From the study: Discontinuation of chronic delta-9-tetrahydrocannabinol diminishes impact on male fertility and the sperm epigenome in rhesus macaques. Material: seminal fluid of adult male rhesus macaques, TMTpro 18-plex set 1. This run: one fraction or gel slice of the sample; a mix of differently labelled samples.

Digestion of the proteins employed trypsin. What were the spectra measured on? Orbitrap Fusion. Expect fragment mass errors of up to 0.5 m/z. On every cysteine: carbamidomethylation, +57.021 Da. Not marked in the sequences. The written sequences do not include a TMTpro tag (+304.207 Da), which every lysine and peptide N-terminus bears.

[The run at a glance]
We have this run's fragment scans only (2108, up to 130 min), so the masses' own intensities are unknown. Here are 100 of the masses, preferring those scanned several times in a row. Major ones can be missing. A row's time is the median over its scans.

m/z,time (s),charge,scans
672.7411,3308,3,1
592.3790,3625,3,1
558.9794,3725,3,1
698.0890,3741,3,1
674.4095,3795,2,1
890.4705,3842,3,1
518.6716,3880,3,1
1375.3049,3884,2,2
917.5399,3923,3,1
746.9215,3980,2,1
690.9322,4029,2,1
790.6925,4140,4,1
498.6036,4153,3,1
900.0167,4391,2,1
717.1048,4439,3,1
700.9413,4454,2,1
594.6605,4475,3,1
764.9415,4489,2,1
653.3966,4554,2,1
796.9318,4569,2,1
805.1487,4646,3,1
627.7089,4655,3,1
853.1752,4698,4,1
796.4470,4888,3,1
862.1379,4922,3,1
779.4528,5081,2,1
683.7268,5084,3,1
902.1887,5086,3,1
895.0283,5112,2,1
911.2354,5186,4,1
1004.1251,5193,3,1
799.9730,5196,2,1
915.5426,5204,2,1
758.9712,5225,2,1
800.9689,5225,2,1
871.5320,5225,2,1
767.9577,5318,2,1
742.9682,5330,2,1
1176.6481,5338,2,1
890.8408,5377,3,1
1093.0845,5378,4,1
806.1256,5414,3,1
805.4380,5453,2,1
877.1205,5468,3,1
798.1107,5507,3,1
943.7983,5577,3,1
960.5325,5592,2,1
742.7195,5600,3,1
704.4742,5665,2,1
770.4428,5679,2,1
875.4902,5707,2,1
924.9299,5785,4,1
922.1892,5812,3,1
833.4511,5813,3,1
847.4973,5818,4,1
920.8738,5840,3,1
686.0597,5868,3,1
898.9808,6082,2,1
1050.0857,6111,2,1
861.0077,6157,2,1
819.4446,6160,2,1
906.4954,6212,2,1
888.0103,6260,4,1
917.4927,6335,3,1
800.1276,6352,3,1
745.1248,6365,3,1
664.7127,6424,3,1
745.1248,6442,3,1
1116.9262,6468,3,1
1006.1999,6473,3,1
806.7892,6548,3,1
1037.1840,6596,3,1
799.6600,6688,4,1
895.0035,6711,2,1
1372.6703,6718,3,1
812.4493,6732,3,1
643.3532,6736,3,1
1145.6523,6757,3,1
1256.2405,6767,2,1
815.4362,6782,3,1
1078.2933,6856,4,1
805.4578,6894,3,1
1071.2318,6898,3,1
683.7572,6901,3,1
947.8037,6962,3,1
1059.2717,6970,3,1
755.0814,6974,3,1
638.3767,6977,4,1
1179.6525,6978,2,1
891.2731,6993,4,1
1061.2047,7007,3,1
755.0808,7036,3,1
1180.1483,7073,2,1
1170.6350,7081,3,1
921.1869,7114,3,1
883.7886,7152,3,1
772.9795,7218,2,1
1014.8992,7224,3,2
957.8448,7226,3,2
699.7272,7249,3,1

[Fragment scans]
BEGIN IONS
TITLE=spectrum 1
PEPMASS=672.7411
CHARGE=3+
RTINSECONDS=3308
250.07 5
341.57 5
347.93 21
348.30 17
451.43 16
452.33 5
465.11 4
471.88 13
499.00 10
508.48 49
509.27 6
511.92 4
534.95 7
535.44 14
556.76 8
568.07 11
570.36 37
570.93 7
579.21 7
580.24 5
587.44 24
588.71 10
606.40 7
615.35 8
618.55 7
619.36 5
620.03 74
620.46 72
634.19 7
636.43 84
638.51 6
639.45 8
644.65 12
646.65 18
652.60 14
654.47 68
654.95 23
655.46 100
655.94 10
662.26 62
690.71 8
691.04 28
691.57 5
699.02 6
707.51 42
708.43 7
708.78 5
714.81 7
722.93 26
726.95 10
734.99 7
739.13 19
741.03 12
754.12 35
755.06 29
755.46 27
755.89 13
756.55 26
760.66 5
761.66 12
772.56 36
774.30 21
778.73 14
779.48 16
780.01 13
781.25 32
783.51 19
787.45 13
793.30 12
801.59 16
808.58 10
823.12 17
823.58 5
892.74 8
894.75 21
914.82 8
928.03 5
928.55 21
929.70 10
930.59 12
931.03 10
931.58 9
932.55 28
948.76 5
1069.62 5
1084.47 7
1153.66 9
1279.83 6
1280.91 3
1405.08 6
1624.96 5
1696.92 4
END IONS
Labelled peaks: 451.43: y1; 452.33: y1 isotope; 508.48: y2; 534.95: b4^2+; 570.36: b5^2+; 618.55: y3-18; 620.03: b6^2+; 636.43: y3; 646.65: b7-18^2+; 655.46: b7^2+; 691.04: b8^2+; 707.51: y4; 708.43: y4 isotope; 778.73: y5; 783.51: b10^2+; 808.58: b2; 948.76: y7; 1279.83: y10; 1280.91: y10 isotope
Hits:
1) KAMEAVAAQGK - almost certain

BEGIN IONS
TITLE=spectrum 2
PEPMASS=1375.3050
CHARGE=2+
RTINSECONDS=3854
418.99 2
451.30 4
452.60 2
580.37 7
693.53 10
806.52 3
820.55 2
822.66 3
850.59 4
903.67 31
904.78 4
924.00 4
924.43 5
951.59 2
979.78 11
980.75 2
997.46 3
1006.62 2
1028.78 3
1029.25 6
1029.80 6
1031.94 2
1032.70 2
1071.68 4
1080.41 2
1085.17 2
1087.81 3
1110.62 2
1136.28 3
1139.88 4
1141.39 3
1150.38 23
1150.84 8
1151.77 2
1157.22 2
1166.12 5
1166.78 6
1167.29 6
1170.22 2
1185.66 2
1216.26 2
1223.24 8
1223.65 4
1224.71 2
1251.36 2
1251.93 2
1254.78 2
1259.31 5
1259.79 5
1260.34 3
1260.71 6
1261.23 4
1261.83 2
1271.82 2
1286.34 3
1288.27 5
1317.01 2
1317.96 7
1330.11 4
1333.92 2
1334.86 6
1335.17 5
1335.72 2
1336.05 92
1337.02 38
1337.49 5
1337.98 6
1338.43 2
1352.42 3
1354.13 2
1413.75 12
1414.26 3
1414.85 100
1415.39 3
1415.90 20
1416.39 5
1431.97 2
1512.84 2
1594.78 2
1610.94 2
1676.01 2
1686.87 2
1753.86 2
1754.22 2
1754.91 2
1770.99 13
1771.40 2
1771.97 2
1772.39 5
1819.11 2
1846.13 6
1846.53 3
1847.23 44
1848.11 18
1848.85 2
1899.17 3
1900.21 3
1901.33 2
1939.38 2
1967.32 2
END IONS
Labelled peaks: 451.30: y1; 580.37: y2; 693.53: y3; 806.52: y4; 822.66: a2; 850.59: b2; 903.67: y5; 904.78: y5 isotope; 979.78: b3; 980.75: b3 isotope; 1139.88: b4; 1150.38: b11^2+; 1166.78: y11^2+; 1271.82: a5; 1317.96: y6-18; 1336.05: y6; 1337.02: y6 isotope; 1414.85: b6; 1770.99: y9; 1819.11: a7; 1847.23: b7; 1848.11: b7 isotope
Hits:
1) LKECCDKPLLEK - almost certain

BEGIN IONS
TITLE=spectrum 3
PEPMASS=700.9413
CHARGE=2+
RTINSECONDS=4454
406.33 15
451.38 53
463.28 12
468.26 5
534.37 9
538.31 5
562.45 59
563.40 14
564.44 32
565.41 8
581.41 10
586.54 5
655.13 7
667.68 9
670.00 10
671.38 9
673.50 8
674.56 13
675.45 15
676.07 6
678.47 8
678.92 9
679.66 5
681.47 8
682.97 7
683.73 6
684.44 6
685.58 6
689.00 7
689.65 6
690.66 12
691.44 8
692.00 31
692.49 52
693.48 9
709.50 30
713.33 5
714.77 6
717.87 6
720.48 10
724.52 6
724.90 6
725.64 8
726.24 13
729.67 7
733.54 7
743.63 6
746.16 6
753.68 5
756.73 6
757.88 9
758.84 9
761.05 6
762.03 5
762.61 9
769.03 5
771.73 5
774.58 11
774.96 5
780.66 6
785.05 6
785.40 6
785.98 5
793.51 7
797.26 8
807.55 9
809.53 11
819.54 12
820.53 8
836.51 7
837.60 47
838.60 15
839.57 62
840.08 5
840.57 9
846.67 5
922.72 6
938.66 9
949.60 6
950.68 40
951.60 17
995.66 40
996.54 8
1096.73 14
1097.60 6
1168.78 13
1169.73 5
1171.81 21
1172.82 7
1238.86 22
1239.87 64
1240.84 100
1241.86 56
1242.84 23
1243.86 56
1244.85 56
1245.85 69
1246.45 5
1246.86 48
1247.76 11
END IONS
Labelled peaks: 406.33: b1; 451.38: y1; 463.28: b2; 534.37: a3; 562.45: b3; 563.40: b3 isotope; 564.44: y2; 565.41: y2 isotope; 674.56: y3-18; 675.45: y3-17; 681.47: a4; 692.00: precursor-18^2+; 709.50: b4; 809.53: a5; 819.54: b5-18; 837.60: b5; 838.60: b5 isotope; 839.57: y4; 938.66: y5; 950.68: b6; 951.60: b6 isotope; 995.66: y6; 996.54: y6 isotope
Hits:
1) TGVFQLK - almost certain

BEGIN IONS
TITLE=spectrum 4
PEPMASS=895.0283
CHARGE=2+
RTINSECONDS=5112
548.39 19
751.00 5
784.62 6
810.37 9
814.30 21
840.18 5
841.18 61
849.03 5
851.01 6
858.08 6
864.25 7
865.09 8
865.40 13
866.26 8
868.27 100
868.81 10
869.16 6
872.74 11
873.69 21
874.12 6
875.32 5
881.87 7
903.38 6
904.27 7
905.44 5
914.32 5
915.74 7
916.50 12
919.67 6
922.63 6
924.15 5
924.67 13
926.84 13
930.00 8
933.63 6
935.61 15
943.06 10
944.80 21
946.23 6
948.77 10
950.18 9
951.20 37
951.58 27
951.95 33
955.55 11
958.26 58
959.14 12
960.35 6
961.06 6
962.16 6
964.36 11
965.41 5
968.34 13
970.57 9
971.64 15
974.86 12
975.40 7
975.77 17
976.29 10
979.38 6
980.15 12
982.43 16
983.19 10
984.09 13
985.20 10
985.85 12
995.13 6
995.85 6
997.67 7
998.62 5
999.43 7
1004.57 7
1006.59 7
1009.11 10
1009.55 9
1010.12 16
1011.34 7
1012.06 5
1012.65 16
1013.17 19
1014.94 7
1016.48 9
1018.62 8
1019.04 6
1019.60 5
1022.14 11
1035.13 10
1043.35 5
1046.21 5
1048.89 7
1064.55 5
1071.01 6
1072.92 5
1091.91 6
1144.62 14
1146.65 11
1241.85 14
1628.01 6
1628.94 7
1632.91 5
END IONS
Labelled peaks: 548.39: y2; 1144.62: y8; 1241.85: b9
Hits:
1) QVIGTGSFFPK - about even

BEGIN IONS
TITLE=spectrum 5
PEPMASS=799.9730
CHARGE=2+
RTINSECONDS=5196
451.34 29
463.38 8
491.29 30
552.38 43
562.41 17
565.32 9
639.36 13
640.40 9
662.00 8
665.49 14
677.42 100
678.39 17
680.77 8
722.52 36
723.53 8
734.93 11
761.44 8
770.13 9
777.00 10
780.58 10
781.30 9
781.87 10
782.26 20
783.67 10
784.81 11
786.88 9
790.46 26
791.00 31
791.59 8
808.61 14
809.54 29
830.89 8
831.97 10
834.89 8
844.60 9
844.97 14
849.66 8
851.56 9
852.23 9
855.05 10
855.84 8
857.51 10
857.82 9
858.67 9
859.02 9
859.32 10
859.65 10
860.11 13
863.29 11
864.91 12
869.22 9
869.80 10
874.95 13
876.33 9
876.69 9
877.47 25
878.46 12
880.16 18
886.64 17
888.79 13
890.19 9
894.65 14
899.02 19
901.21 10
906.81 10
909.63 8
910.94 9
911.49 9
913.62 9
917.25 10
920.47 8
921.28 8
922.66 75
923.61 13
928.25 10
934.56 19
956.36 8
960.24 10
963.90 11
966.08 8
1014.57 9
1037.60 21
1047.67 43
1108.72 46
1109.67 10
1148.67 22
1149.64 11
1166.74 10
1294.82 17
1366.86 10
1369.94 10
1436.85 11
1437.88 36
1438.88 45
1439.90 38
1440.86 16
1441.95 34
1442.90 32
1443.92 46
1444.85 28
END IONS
Labelled peaks: 451.34: y1; 463.38: a1; 491.29: b1; 552.38: y2; 562.41: b2; 665.49: y3; 677.42: b3; 678.39: b3 isotope; 722.52: y4; 723.53: y4 isotope; 790.46: b4; 791.00: precursor-18^2+; 809.54: y5; 877.47: b5; 878.46: b5 isotope; 922.66: y6; 923.61: y6 isotope; 934.56: b6; 1037.60: y7; 1047.67: b7; 1108.72: y8; 1109.67: y8 isotope; 1148.67: b8; 1149.64: b8 isotope
Hits:
1) WADLSGITK - almost certain

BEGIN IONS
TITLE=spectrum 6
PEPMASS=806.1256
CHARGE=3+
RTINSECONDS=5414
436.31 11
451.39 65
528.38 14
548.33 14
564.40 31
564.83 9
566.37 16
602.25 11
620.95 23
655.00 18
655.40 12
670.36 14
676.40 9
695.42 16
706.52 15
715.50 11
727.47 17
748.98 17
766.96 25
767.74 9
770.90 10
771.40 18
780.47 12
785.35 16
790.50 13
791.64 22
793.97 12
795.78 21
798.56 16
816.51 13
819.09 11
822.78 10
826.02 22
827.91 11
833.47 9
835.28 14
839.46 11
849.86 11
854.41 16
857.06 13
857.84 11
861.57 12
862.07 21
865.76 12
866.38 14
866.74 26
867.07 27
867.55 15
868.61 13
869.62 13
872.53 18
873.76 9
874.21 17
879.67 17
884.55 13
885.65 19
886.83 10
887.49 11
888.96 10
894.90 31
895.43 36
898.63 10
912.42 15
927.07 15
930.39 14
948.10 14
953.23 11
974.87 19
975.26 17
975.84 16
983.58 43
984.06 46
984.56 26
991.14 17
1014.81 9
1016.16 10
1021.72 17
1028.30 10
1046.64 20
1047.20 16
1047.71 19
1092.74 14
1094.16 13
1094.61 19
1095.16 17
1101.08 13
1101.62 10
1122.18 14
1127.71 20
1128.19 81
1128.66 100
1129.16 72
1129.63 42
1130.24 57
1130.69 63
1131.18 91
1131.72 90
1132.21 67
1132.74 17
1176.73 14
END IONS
Labelled peaks: 436.31: b1; 451.39: y1; 564.40: y4^2+; 566.37: y2; 670.36: b3; 695.42: y3; 766.96: y7^2+; 771.40: b4; 861.57: b9^2+; 874.21: y9^2+; 884.55: b5; 983.58: b11^2+; 991.14: y11^2+; 1127.71: y4; 1176.73: b7
Hits:
1) MYATIYELKEDK - almost certain

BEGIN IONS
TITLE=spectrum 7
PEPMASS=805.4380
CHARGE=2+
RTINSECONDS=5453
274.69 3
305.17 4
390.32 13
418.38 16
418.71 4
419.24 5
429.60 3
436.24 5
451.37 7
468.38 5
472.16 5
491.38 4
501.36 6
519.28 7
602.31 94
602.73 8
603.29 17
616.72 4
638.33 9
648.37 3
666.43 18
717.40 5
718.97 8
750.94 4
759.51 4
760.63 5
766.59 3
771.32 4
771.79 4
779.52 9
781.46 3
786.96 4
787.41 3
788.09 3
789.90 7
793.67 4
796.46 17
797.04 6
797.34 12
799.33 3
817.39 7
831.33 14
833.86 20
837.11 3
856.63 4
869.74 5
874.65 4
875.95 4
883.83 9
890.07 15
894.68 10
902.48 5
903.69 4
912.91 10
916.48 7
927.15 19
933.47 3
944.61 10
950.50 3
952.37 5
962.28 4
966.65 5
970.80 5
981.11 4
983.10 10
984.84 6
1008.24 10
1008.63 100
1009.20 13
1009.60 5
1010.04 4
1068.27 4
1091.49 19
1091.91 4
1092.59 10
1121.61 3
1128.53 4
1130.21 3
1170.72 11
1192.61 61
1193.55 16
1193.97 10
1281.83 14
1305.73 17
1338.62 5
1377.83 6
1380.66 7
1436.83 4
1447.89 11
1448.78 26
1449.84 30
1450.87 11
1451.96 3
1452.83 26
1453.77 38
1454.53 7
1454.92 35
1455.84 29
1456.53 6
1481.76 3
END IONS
Labelled peaks: 390.32: a1; 418.38: b1; 491.38: a2; 501.36: b2-18; 519.28: b2; 602.31: y5; 638.33: a3; 648.37: b3-18; 666.43: b3; 717.40: y6; 779.52: b4; 796.46: precursor-18^2+; 831.33: y7; 944.61: y8; 1008.63: b6; 1091.49: y9; 1121.61: b7; 1192.61: y10; 1193.55: y10 isotope; 1281.83: b8
Hits:
1) LTFINDLCGPR - almost certain

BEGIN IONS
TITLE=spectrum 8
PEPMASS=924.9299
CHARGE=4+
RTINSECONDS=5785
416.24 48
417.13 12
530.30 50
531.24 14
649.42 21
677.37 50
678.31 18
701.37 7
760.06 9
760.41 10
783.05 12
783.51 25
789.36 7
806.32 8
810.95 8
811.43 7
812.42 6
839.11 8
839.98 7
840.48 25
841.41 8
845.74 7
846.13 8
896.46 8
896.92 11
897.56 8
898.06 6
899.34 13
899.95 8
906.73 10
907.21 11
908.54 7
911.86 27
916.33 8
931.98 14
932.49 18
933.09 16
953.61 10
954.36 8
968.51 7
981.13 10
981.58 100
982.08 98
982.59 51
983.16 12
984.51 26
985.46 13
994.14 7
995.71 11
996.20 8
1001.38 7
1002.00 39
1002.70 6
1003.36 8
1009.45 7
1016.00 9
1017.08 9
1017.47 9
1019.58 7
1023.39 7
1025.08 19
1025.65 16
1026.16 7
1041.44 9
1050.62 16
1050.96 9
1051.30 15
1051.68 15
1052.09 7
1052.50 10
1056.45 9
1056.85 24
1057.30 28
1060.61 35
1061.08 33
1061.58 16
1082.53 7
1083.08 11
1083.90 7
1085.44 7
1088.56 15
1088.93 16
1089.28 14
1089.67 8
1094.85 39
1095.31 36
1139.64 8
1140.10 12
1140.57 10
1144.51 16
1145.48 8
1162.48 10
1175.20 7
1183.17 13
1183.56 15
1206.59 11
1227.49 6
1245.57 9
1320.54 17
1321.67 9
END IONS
Labelled peaks: 416.24: y4; 417.13: y4 isotope; 530.30: y5; 531.24: y5 isotope; 677.37: y6; 678.31: y6 isotope; 789.36: y15^2+; 810.95: b11^2+; 840.48: y7; 841.41: y7 isotope; 896.46: b13^2+; 931.98: b14^2+; 953.61: y19^2+; 981.58: b15^2+; 984.51: y9; 985.46: y9 isotope; 1025.08: b16^2+; 1060.61: b17^2+; 1089.28: b18^2+; 1139.64: b19^2+; 1144.51: y10; 1145.48: y10 isotope; 1183.17: b20^2+; 1227.49: y11-18; 1245.57: y11
Hits:
1) IYVDAVINHMCGNAVSAGTSSTCGSYFNPGSR - almost certain

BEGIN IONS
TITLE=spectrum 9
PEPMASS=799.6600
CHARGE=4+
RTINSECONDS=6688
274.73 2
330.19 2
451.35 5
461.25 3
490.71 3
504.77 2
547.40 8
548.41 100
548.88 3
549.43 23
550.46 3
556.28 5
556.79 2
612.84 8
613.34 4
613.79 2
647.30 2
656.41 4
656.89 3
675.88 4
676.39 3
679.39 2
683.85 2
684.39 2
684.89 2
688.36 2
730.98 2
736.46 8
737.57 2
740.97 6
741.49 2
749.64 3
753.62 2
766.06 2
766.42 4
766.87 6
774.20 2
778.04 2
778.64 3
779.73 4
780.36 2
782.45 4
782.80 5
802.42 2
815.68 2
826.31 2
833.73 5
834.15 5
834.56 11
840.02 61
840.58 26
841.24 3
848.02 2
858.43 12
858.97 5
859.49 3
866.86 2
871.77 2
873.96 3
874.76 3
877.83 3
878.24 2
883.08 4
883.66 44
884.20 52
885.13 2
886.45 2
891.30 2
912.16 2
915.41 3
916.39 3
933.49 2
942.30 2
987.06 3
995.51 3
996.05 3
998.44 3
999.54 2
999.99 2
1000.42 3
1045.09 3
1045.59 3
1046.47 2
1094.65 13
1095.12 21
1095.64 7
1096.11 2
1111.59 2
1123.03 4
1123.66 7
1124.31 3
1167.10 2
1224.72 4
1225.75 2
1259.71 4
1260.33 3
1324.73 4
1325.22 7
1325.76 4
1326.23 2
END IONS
Labelled peaks: 451.35: y1; 548.41: y2; 612.84: b8^2+; 679.39: y3; 736.46: y4; 737.57: y4 isotope; 780.36: b4; 858.43: b13^2+; 998.44: b6; 999.54: b6 isotope; 1094.65: b17^2+; 1111.59: b7; 1224.72: b8; 1225.75: b8 isotope
Hits:
1) SQMESMLISGYALNCVVGSQGMPK - highly likely

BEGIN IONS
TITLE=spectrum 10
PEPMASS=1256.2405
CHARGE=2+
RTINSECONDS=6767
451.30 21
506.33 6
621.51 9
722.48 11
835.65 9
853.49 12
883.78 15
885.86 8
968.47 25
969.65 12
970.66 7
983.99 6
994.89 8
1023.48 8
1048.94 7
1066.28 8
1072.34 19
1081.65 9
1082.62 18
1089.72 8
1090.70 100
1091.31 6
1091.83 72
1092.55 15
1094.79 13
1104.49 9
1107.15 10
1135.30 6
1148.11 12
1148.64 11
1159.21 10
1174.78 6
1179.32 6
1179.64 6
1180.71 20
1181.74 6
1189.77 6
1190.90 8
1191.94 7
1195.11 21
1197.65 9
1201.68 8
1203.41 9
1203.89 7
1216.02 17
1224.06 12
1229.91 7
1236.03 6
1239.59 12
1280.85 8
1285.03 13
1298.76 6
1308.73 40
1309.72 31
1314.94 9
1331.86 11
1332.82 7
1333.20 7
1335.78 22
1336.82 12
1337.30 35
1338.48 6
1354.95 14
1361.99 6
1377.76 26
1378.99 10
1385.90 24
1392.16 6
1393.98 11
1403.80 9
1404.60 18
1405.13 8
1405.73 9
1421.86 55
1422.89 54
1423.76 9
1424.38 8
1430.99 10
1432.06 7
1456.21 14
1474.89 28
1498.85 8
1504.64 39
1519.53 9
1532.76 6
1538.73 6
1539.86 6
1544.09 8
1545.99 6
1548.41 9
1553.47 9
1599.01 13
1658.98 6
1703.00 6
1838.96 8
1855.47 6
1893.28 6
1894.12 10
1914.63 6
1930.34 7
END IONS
Labelled peaks: 451.30: y1; 506.33: b2; 621.51: y3; 722.48: y4; 835.65: y5; 853.49: b5; 968.47: b6; 969.65: b6 isotope; 1081.65: b7; 1090.70: y8; 1180.71: b8; 1181.74: b8 isotope; 1203.89: y9; 1308.73: b9; 1309.72: b9 isotope; 1331.86: y10; 1332.82: y10 isotope; 1403.80: b10-18; 1421.86: b10; 1422.89: b10 isotope; 1430.99: y11; 1432.06: y11 isotope; 1544.09: y12
Hits:
1) SNLAYDIVQLPTGLTGIK - almost certain

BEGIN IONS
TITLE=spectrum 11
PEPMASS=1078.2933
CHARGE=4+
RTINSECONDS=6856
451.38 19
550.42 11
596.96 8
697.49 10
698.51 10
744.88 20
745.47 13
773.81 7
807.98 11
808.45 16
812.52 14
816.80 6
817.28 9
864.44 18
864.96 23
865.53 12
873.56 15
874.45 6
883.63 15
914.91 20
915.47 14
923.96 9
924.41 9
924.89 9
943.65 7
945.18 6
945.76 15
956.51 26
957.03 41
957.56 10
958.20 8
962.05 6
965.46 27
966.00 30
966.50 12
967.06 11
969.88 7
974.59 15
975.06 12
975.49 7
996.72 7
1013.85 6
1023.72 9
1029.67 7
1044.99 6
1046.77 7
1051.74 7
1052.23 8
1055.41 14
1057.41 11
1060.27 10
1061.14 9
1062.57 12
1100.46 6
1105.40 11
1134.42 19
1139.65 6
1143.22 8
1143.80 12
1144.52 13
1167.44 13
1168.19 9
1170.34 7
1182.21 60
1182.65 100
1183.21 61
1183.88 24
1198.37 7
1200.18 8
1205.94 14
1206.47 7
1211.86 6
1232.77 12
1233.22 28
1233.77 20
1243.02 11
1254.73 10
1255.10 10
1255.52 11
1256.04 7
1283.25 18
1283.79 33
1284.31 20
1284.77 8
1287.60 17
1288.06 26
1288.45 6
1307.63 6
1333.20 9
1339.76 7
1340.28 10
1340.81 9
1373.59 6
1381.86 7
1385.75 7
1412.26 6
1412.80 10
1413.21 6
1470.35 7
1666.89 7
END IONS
Labelled peaks: 451.38: y1; 550.42: y2; 697.49: y3; 744.88: b9^2+; 812.52: y4; 873.56: b12^2+; 883.63: y5; 923.96: b13^2+; 974.59: b14^2+; 996.72: y6; 1062.57: b16-18^2+; 1182.21: y17^2+; 1232.77: y18^2+; 1283.25: y19^2+; 1287.60: b30^3+; 1339.76: y20^2+; 1373.59: b8; 1666.89: y26-18^2+
Hits:
1) NLQHYYSYDGSLTTPPCTENVHWFVLADFVK - highly likely

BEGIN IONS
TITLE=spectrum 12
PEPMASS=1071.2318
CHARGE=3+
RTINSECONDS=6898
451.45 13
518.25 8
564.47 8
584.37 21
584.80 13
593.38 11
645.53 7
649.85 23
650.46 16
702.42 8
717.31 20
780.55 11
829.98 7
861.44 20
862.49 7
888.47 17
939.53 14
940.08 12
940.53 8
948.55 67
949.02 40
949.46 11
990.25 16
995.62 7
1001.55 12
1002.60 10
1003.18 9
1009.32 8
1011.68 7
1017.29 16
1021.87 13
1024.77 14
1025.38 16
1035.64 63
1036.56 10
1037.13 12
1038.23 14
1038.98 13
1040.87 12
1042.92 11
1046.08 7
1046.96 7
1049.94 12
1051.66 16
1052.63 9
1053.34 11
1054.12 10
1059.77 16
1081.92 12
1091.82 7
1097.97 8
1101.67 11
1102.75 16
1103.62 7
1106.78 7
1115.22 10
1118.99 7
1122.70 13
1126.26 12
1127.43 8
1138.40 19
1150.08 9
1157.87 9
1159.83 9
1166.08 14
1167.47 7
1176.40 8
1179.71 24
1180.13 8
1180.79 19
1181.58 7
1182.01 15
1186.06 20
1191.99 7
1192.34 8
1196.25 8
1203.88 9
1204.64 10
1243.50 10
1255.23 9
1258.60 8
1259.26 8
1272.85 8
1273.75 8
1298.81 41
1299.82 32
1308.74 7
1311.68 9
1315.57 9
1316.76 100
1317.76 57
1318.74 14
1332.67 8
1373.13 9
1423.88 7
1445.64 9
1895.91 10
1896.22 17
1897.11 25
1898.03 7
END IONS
Labelled peaks: 451.45: y1; 518.25: y7^2+; 564.47: y2; 702.42: b3; 780.55: y4; 888.47: b4; 939.53: y15-18^2+; 948.55: y15^2+; 1001.55: b5; 1017.29: b14^2+; 1035.64: y7; 1036.56: y7 isotope; 1102.75: b6; 1103.62: b6 isotope; 1122.70: y8; 1179.71: y9; 1298.81: b8-18; 1299.82: b8-18 isotope; 1316.76: b8; 1317.76: b8 isotope; 1895.91: y15
Hits:
1) YSFWLTTIPEQSFQGSPSADTLK - almost certain

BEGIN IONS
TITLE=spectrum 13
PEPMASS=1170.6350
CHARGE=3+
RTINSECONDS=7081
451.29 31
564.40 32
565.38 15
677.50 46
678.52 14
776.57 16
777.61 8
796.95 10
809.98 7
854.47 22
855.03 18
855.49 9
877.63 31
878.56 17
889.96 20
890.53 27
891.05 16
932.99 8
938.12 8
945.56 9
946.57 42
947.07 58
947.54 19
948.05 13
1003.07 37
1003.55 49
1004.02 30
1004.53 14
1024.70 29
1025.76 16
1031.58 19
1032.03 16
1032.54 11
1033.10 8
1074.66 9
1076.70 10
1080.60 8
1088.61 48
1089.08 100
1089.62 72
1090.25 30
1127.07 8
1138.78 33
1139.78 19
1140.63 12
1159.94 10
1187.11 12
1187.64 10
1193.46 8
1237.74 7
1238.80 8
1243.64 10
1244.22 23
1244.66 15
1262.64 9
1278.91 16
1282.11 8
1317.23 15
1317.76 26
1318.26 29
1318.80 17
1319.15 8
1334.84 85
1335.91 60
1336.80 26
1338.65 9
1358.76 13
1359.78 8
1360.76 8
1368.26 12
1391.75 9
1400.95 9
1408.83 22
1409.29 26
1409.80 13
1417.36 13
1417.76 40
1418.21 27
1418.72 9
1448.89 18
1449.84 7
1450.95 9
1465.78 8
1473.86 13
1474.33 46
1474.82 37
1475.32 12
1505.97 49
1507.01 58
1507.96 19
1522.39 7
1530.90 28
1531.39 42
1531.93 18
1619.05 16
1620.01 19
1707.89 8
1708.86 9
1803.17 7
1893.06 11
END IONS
Labelled peaks: 451.29: y1; 564.40: y2; 565.38: y2 isotope; 677.50: y3; 678.52: y3 isotope; 776.57: y4; 777.61: y4 isotope; 796.95: b11^2+; 809.98: y12^2+; 854.47: b12^2+; 877.63: y5; 878.56: y5 isotope; 889.96: b13^2+; 945.56: b5; 946.57: b14^2+; 1003.07: b15^2+; 1024.70: y6; 1025.76: y6 isotope; 1031.58: b16^2+; 1076.70: b6; 1088.61: b17^2+; 1138.78: y7; 1139.78: y7 isotope; 1237.74: y8; 1243.64: b20^2+; 1244.66: b8-18; 1262.64: b8; 1317.23: b21^2+; 1334.84: y9; 1335.91: y9 isotope; 1358.76: b22-18^2+; 1417.36: b23^2+; 1448.89: y10; 1449.84: y10 isotope; 1473.86: b24^2+; 1505.97: y11; 1619.05: y12; 1620.01: y12 isotope; 1707.89: b12; 1708.86: b12 isotope; 1803.17: y14
Hits:
1) ENFLHMSVQSDDALLGNPVNFTVILK - almost certain

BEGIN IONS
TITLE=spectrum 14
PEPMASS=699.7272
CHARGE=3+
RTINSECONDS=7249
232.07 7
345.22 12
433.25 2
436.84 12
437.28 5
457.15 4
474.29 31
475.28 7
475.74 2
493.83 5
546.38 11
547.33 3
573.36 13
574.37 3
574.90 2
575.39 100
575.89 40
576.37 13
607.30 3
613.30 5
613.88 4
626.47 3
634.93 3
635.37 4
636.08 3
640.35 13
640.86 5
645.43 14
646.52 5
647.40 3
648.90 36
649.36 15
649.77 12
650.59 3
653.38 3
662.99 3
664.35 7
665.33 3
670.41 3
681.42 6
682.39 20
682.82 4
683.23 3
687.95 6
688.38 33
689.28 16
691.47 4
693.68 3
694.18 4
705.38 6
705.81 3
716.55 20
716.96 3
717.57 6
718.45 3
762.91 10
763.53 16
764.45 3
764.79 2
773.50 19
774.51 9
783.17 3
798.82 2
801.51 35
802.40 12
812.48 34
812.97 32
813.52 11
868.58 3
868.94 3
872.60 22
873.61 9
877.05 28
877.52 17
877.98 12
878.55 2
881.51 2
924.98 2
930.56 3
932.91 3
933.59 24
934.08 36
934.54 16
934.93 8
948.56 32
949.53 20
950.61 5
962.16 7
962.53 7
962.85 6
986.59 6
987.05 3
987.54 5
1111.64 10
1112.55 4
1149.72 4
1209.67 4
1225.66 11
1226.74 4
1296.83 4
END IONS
Labelled peaks: 232.07: y2; 345.22: y3; 433.25: b1; 436.84: b6^2+; 474.29: y4; 475.28: y4 isotope; 546.38: b2; 573.36: y5; 574.37: y5 isotope; 575.39: b8^2+; 613.30: y10^2+; 640.35: b9-18^2+ or b9-17^2+; 645.43: b3; 646.52: b3 isotope; 648.90: b9^2+; 662.99: y11^2+; 670.41: y6-18; 682.39: y12-18^2+; 688.38: y6; 689.28: y6 isotope; 691.47: y12^2+; 716.55: b4; 762.91: b11^2+; 773.50: b5; 774.51: b5 isotope; 801.51: y7; 802.40: y7 isotope; 812.48: b12^2+; 872.60: b6; 873.61: b6 isotope; 877.05: b13^2+; 930.56: y8-18; 933.59: b14^2+; 948.56: y8; 949.53: y8 isotope; 962.16: b15^2+; 986.59: b7; 1111.64: y9; 1112.55: y9 isotope; 1149.72: b8; 1225.66: y10; 1226.74: y10 isotope; 1296.83: b9
Hits:
1) QIVAGVNYFLDVELGR - almost certain

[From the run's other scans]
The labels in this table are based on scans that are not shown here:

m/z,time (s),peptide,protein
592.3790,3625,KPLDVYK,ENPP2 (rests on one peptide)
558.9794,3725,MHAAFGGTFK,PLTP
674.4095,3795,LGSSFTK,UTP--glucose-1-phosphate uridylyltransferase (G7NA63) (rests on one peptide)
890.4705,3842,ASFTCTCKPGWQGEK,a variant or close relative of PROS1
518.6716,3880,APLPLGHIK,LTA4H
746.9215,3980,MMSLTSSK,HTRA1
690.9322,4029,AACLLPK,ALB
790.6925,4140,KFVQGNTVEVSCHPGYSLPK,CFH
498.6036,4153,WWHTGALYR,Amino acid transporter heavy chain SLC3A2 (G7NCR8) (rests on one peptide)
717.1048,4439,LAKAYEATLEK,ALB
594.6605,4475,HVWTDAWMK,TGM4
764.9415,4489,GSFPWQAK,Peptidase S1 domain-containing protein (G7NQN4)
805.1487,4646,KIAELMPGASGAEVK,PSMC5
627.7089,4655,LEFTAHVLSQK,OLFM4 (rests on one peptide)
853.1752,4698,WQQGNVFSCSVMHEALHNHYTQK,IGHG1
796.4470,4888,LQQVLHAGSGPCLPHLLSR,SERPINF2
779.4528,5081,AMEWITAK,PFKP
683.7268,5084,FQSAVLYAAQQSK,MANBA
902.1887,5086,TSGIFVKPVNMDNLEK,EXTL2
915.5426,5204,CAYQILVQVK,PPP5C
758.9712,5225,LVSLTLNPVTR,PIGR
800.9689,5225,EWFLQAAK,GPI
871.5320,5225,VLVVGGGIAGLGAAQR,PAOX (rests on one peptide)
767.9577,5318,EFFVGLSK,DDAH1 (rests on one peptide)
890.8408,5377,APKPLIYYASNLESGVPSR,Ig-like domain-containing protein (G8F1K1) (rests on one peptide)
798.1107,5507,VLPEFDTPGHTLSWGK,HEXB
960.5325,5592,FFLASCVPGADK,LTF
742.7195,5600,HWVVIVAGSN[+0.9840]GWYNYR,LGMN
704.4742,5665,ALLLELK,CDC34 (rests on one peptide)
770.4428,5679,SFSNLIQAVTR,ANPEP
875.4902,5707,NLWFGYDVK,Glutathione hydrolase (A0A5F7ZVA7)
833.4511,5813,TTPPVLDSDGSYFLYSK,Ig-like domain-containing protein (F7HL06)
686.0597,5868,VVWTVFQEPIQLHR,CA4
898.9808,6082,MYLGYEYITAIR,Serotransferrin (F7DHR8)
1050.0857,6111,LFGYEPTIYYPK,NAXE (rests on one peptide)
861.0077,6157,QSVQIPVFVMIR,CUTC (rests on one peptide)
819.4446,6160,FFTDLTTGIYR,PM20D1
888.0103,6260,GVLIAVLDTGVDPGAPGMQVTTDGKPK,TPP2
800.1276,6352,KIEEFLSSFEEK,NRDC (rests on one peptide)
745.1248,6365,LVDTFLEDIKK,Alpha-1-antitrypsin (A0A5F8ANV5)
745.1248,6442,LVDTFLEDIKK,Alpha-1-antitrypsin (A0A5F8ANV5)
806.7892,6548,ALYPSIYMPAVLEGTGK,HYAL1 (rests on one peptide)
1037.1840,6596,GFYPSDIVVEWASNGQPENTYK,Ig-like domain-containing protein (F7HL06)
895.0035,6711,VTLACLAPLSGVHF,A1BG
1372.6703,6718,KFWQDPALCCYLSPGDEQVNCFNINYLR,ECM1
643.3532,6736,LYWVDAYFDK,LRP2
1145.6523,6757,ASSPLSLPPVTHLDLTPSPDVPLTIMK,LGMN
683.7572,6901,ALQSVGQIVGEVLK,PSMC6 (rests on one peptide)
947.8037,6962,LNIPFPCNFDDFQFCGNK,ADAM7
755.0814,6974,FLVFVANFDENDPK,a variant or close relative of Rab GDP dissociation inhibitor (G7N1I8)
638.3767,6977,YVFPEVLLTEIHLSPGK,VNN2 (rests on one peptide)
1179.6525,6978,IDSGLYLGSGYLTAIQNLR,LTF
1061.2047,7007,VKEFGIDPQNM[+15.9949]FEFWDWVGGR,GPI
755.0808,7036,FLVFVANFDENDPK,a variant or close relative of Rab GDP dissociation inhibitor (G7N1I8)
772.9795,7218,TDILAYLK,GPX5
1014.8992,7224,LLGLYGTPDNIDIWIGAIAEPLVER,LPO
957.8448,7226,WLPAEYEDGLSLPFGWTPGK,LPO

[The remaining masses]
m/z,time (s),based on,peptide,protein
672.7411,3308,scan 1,KAMEAVAAQGK,PGAM2
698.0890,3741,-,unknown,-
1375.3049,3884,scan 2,LKECCDKPLLEK,ALB
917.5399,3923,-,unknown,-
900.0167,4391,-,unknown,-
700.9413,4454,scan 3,TGVFQLK,LRRC57
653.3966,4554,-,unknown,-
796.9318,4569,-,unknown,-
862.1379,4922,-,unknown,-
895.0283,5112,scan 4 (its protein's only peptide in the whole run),QVIGTGSFFPK (uncertain),"FHL1, if the peptide is right (rests on one peptide)"
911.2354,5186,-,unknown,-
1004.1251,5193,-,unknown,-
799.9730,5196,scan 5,WADLSGITK,SERPINA4
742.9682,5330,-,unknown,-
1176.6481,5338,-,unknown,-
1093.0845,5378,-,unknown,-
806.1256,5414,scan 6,MYATIYELKEDK,LCN2
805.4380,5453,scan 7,LTFINDLCGPR,ECM1
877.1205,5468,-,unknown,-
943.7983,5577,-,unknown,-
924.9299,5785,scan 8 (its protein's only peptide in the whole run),IYVDAVINHMCGNAVSAGTSSTCGSYFNPGSR,AMY2B (rests on one peptide)
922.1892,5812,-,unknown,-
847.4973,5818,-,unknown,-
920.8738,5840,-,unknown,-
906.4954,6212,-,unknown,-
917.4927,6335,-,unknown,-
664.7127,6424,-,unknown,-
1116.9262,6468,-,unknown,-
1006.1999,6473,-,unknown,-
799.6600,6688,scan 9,SQMESMLISGYALNCVVGSQGMPK,TCP1
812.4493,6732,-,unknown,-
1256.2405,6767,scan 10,SNLAYDIVQLPTGLTGIK,HSPA4
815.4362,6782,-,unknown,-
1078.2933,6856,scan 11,NLQHYYSYDGSLTTPPCTENVHWFVLADFVK,CA6
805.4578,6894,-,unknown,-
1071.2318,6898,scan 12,YSFWLTTIPEQSFQGSPSADTLK,COL4A2
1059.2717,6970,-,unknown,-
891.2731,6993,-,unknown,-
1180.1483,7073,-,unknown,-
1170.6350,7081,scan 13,ENFLHMSVQSDDALLGNPVNFTVILK,TGM4
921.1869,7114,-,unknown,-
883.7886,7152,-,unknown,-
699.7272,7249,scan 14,QIVAGVNYFLDVELGR,CST3

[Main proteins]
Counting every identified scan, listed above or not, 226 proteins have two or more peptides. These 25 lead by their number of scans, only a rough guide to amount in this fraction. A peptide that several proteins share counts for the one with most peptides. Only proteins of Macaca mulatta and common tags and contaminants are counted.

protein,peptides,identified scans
"Protein-glutamine gamma-glutamyltransferase 4 (TGM4, A0A5F8AHV0)",42,133
"Lipocalin 2 (LCN2, H9H4D4)",9,51
"Albumin (ALB, Q28522)",23,45
"Serpin family A member 5 (SERPINA5, A0A5F8AF89)",16,45
"Lactotransferrin (LTF, F7BYZ5)",16,27
"Serpin domain-containing protein (EGK_18506, A0A5K1UMZ5)",5,23
"acid phosphatase (ACP3, F7FVP6)",5,18
"Cystatin-C (CST3, O19092)",5,15
"Prostate-specific antigen (KLK3, P33619)",8,14
"Lactoperoxidase (LPO, F7BAC5)",8,14
"Glucose-6-phosphate isomerase (GPI, A0A1D5Q5F5)",9,13
Ig-like domain-containing protein (F7HL06),6,11
"Plasma protease C1 inhibitor (SERPING1, F7F4G6)",7,10
"Phosphoglycerate kinase (PGK2, F7H0D2)",7,10
"Phosphatidylethanolamine binding protein 4 (PEBP4, F6S0N0)",6,10
"CD177 molecule (CD177, F7H098)",4,10
"Inactive ribonuclease-like protein 9 (RNASE9, Q7YRH3)",2,10
"Aminopeptidase (ANPEP, F6VKN1)",8,9
Semenogelin II (A0A5F8AN13),8,8
"Complement C3 (C3, H9EXI6)",7,8
"NPC intracellular cholesterol transporter 2 (EGK_18376, G7MYT1)",7,8
"Clusterin (CLU, A0A5F7ZJ02)",6,8
"Alpha-1-antitrypsin (SERPINA1, F6U0C8)",6,8
"Prostaglandin-H2 D-isomerase (PTGDS, F7EEW0)",5,8
"Eukaryotic translation elongation factor 1 alpha 2 (EEF1A2, A0A5F8AF76)",6,7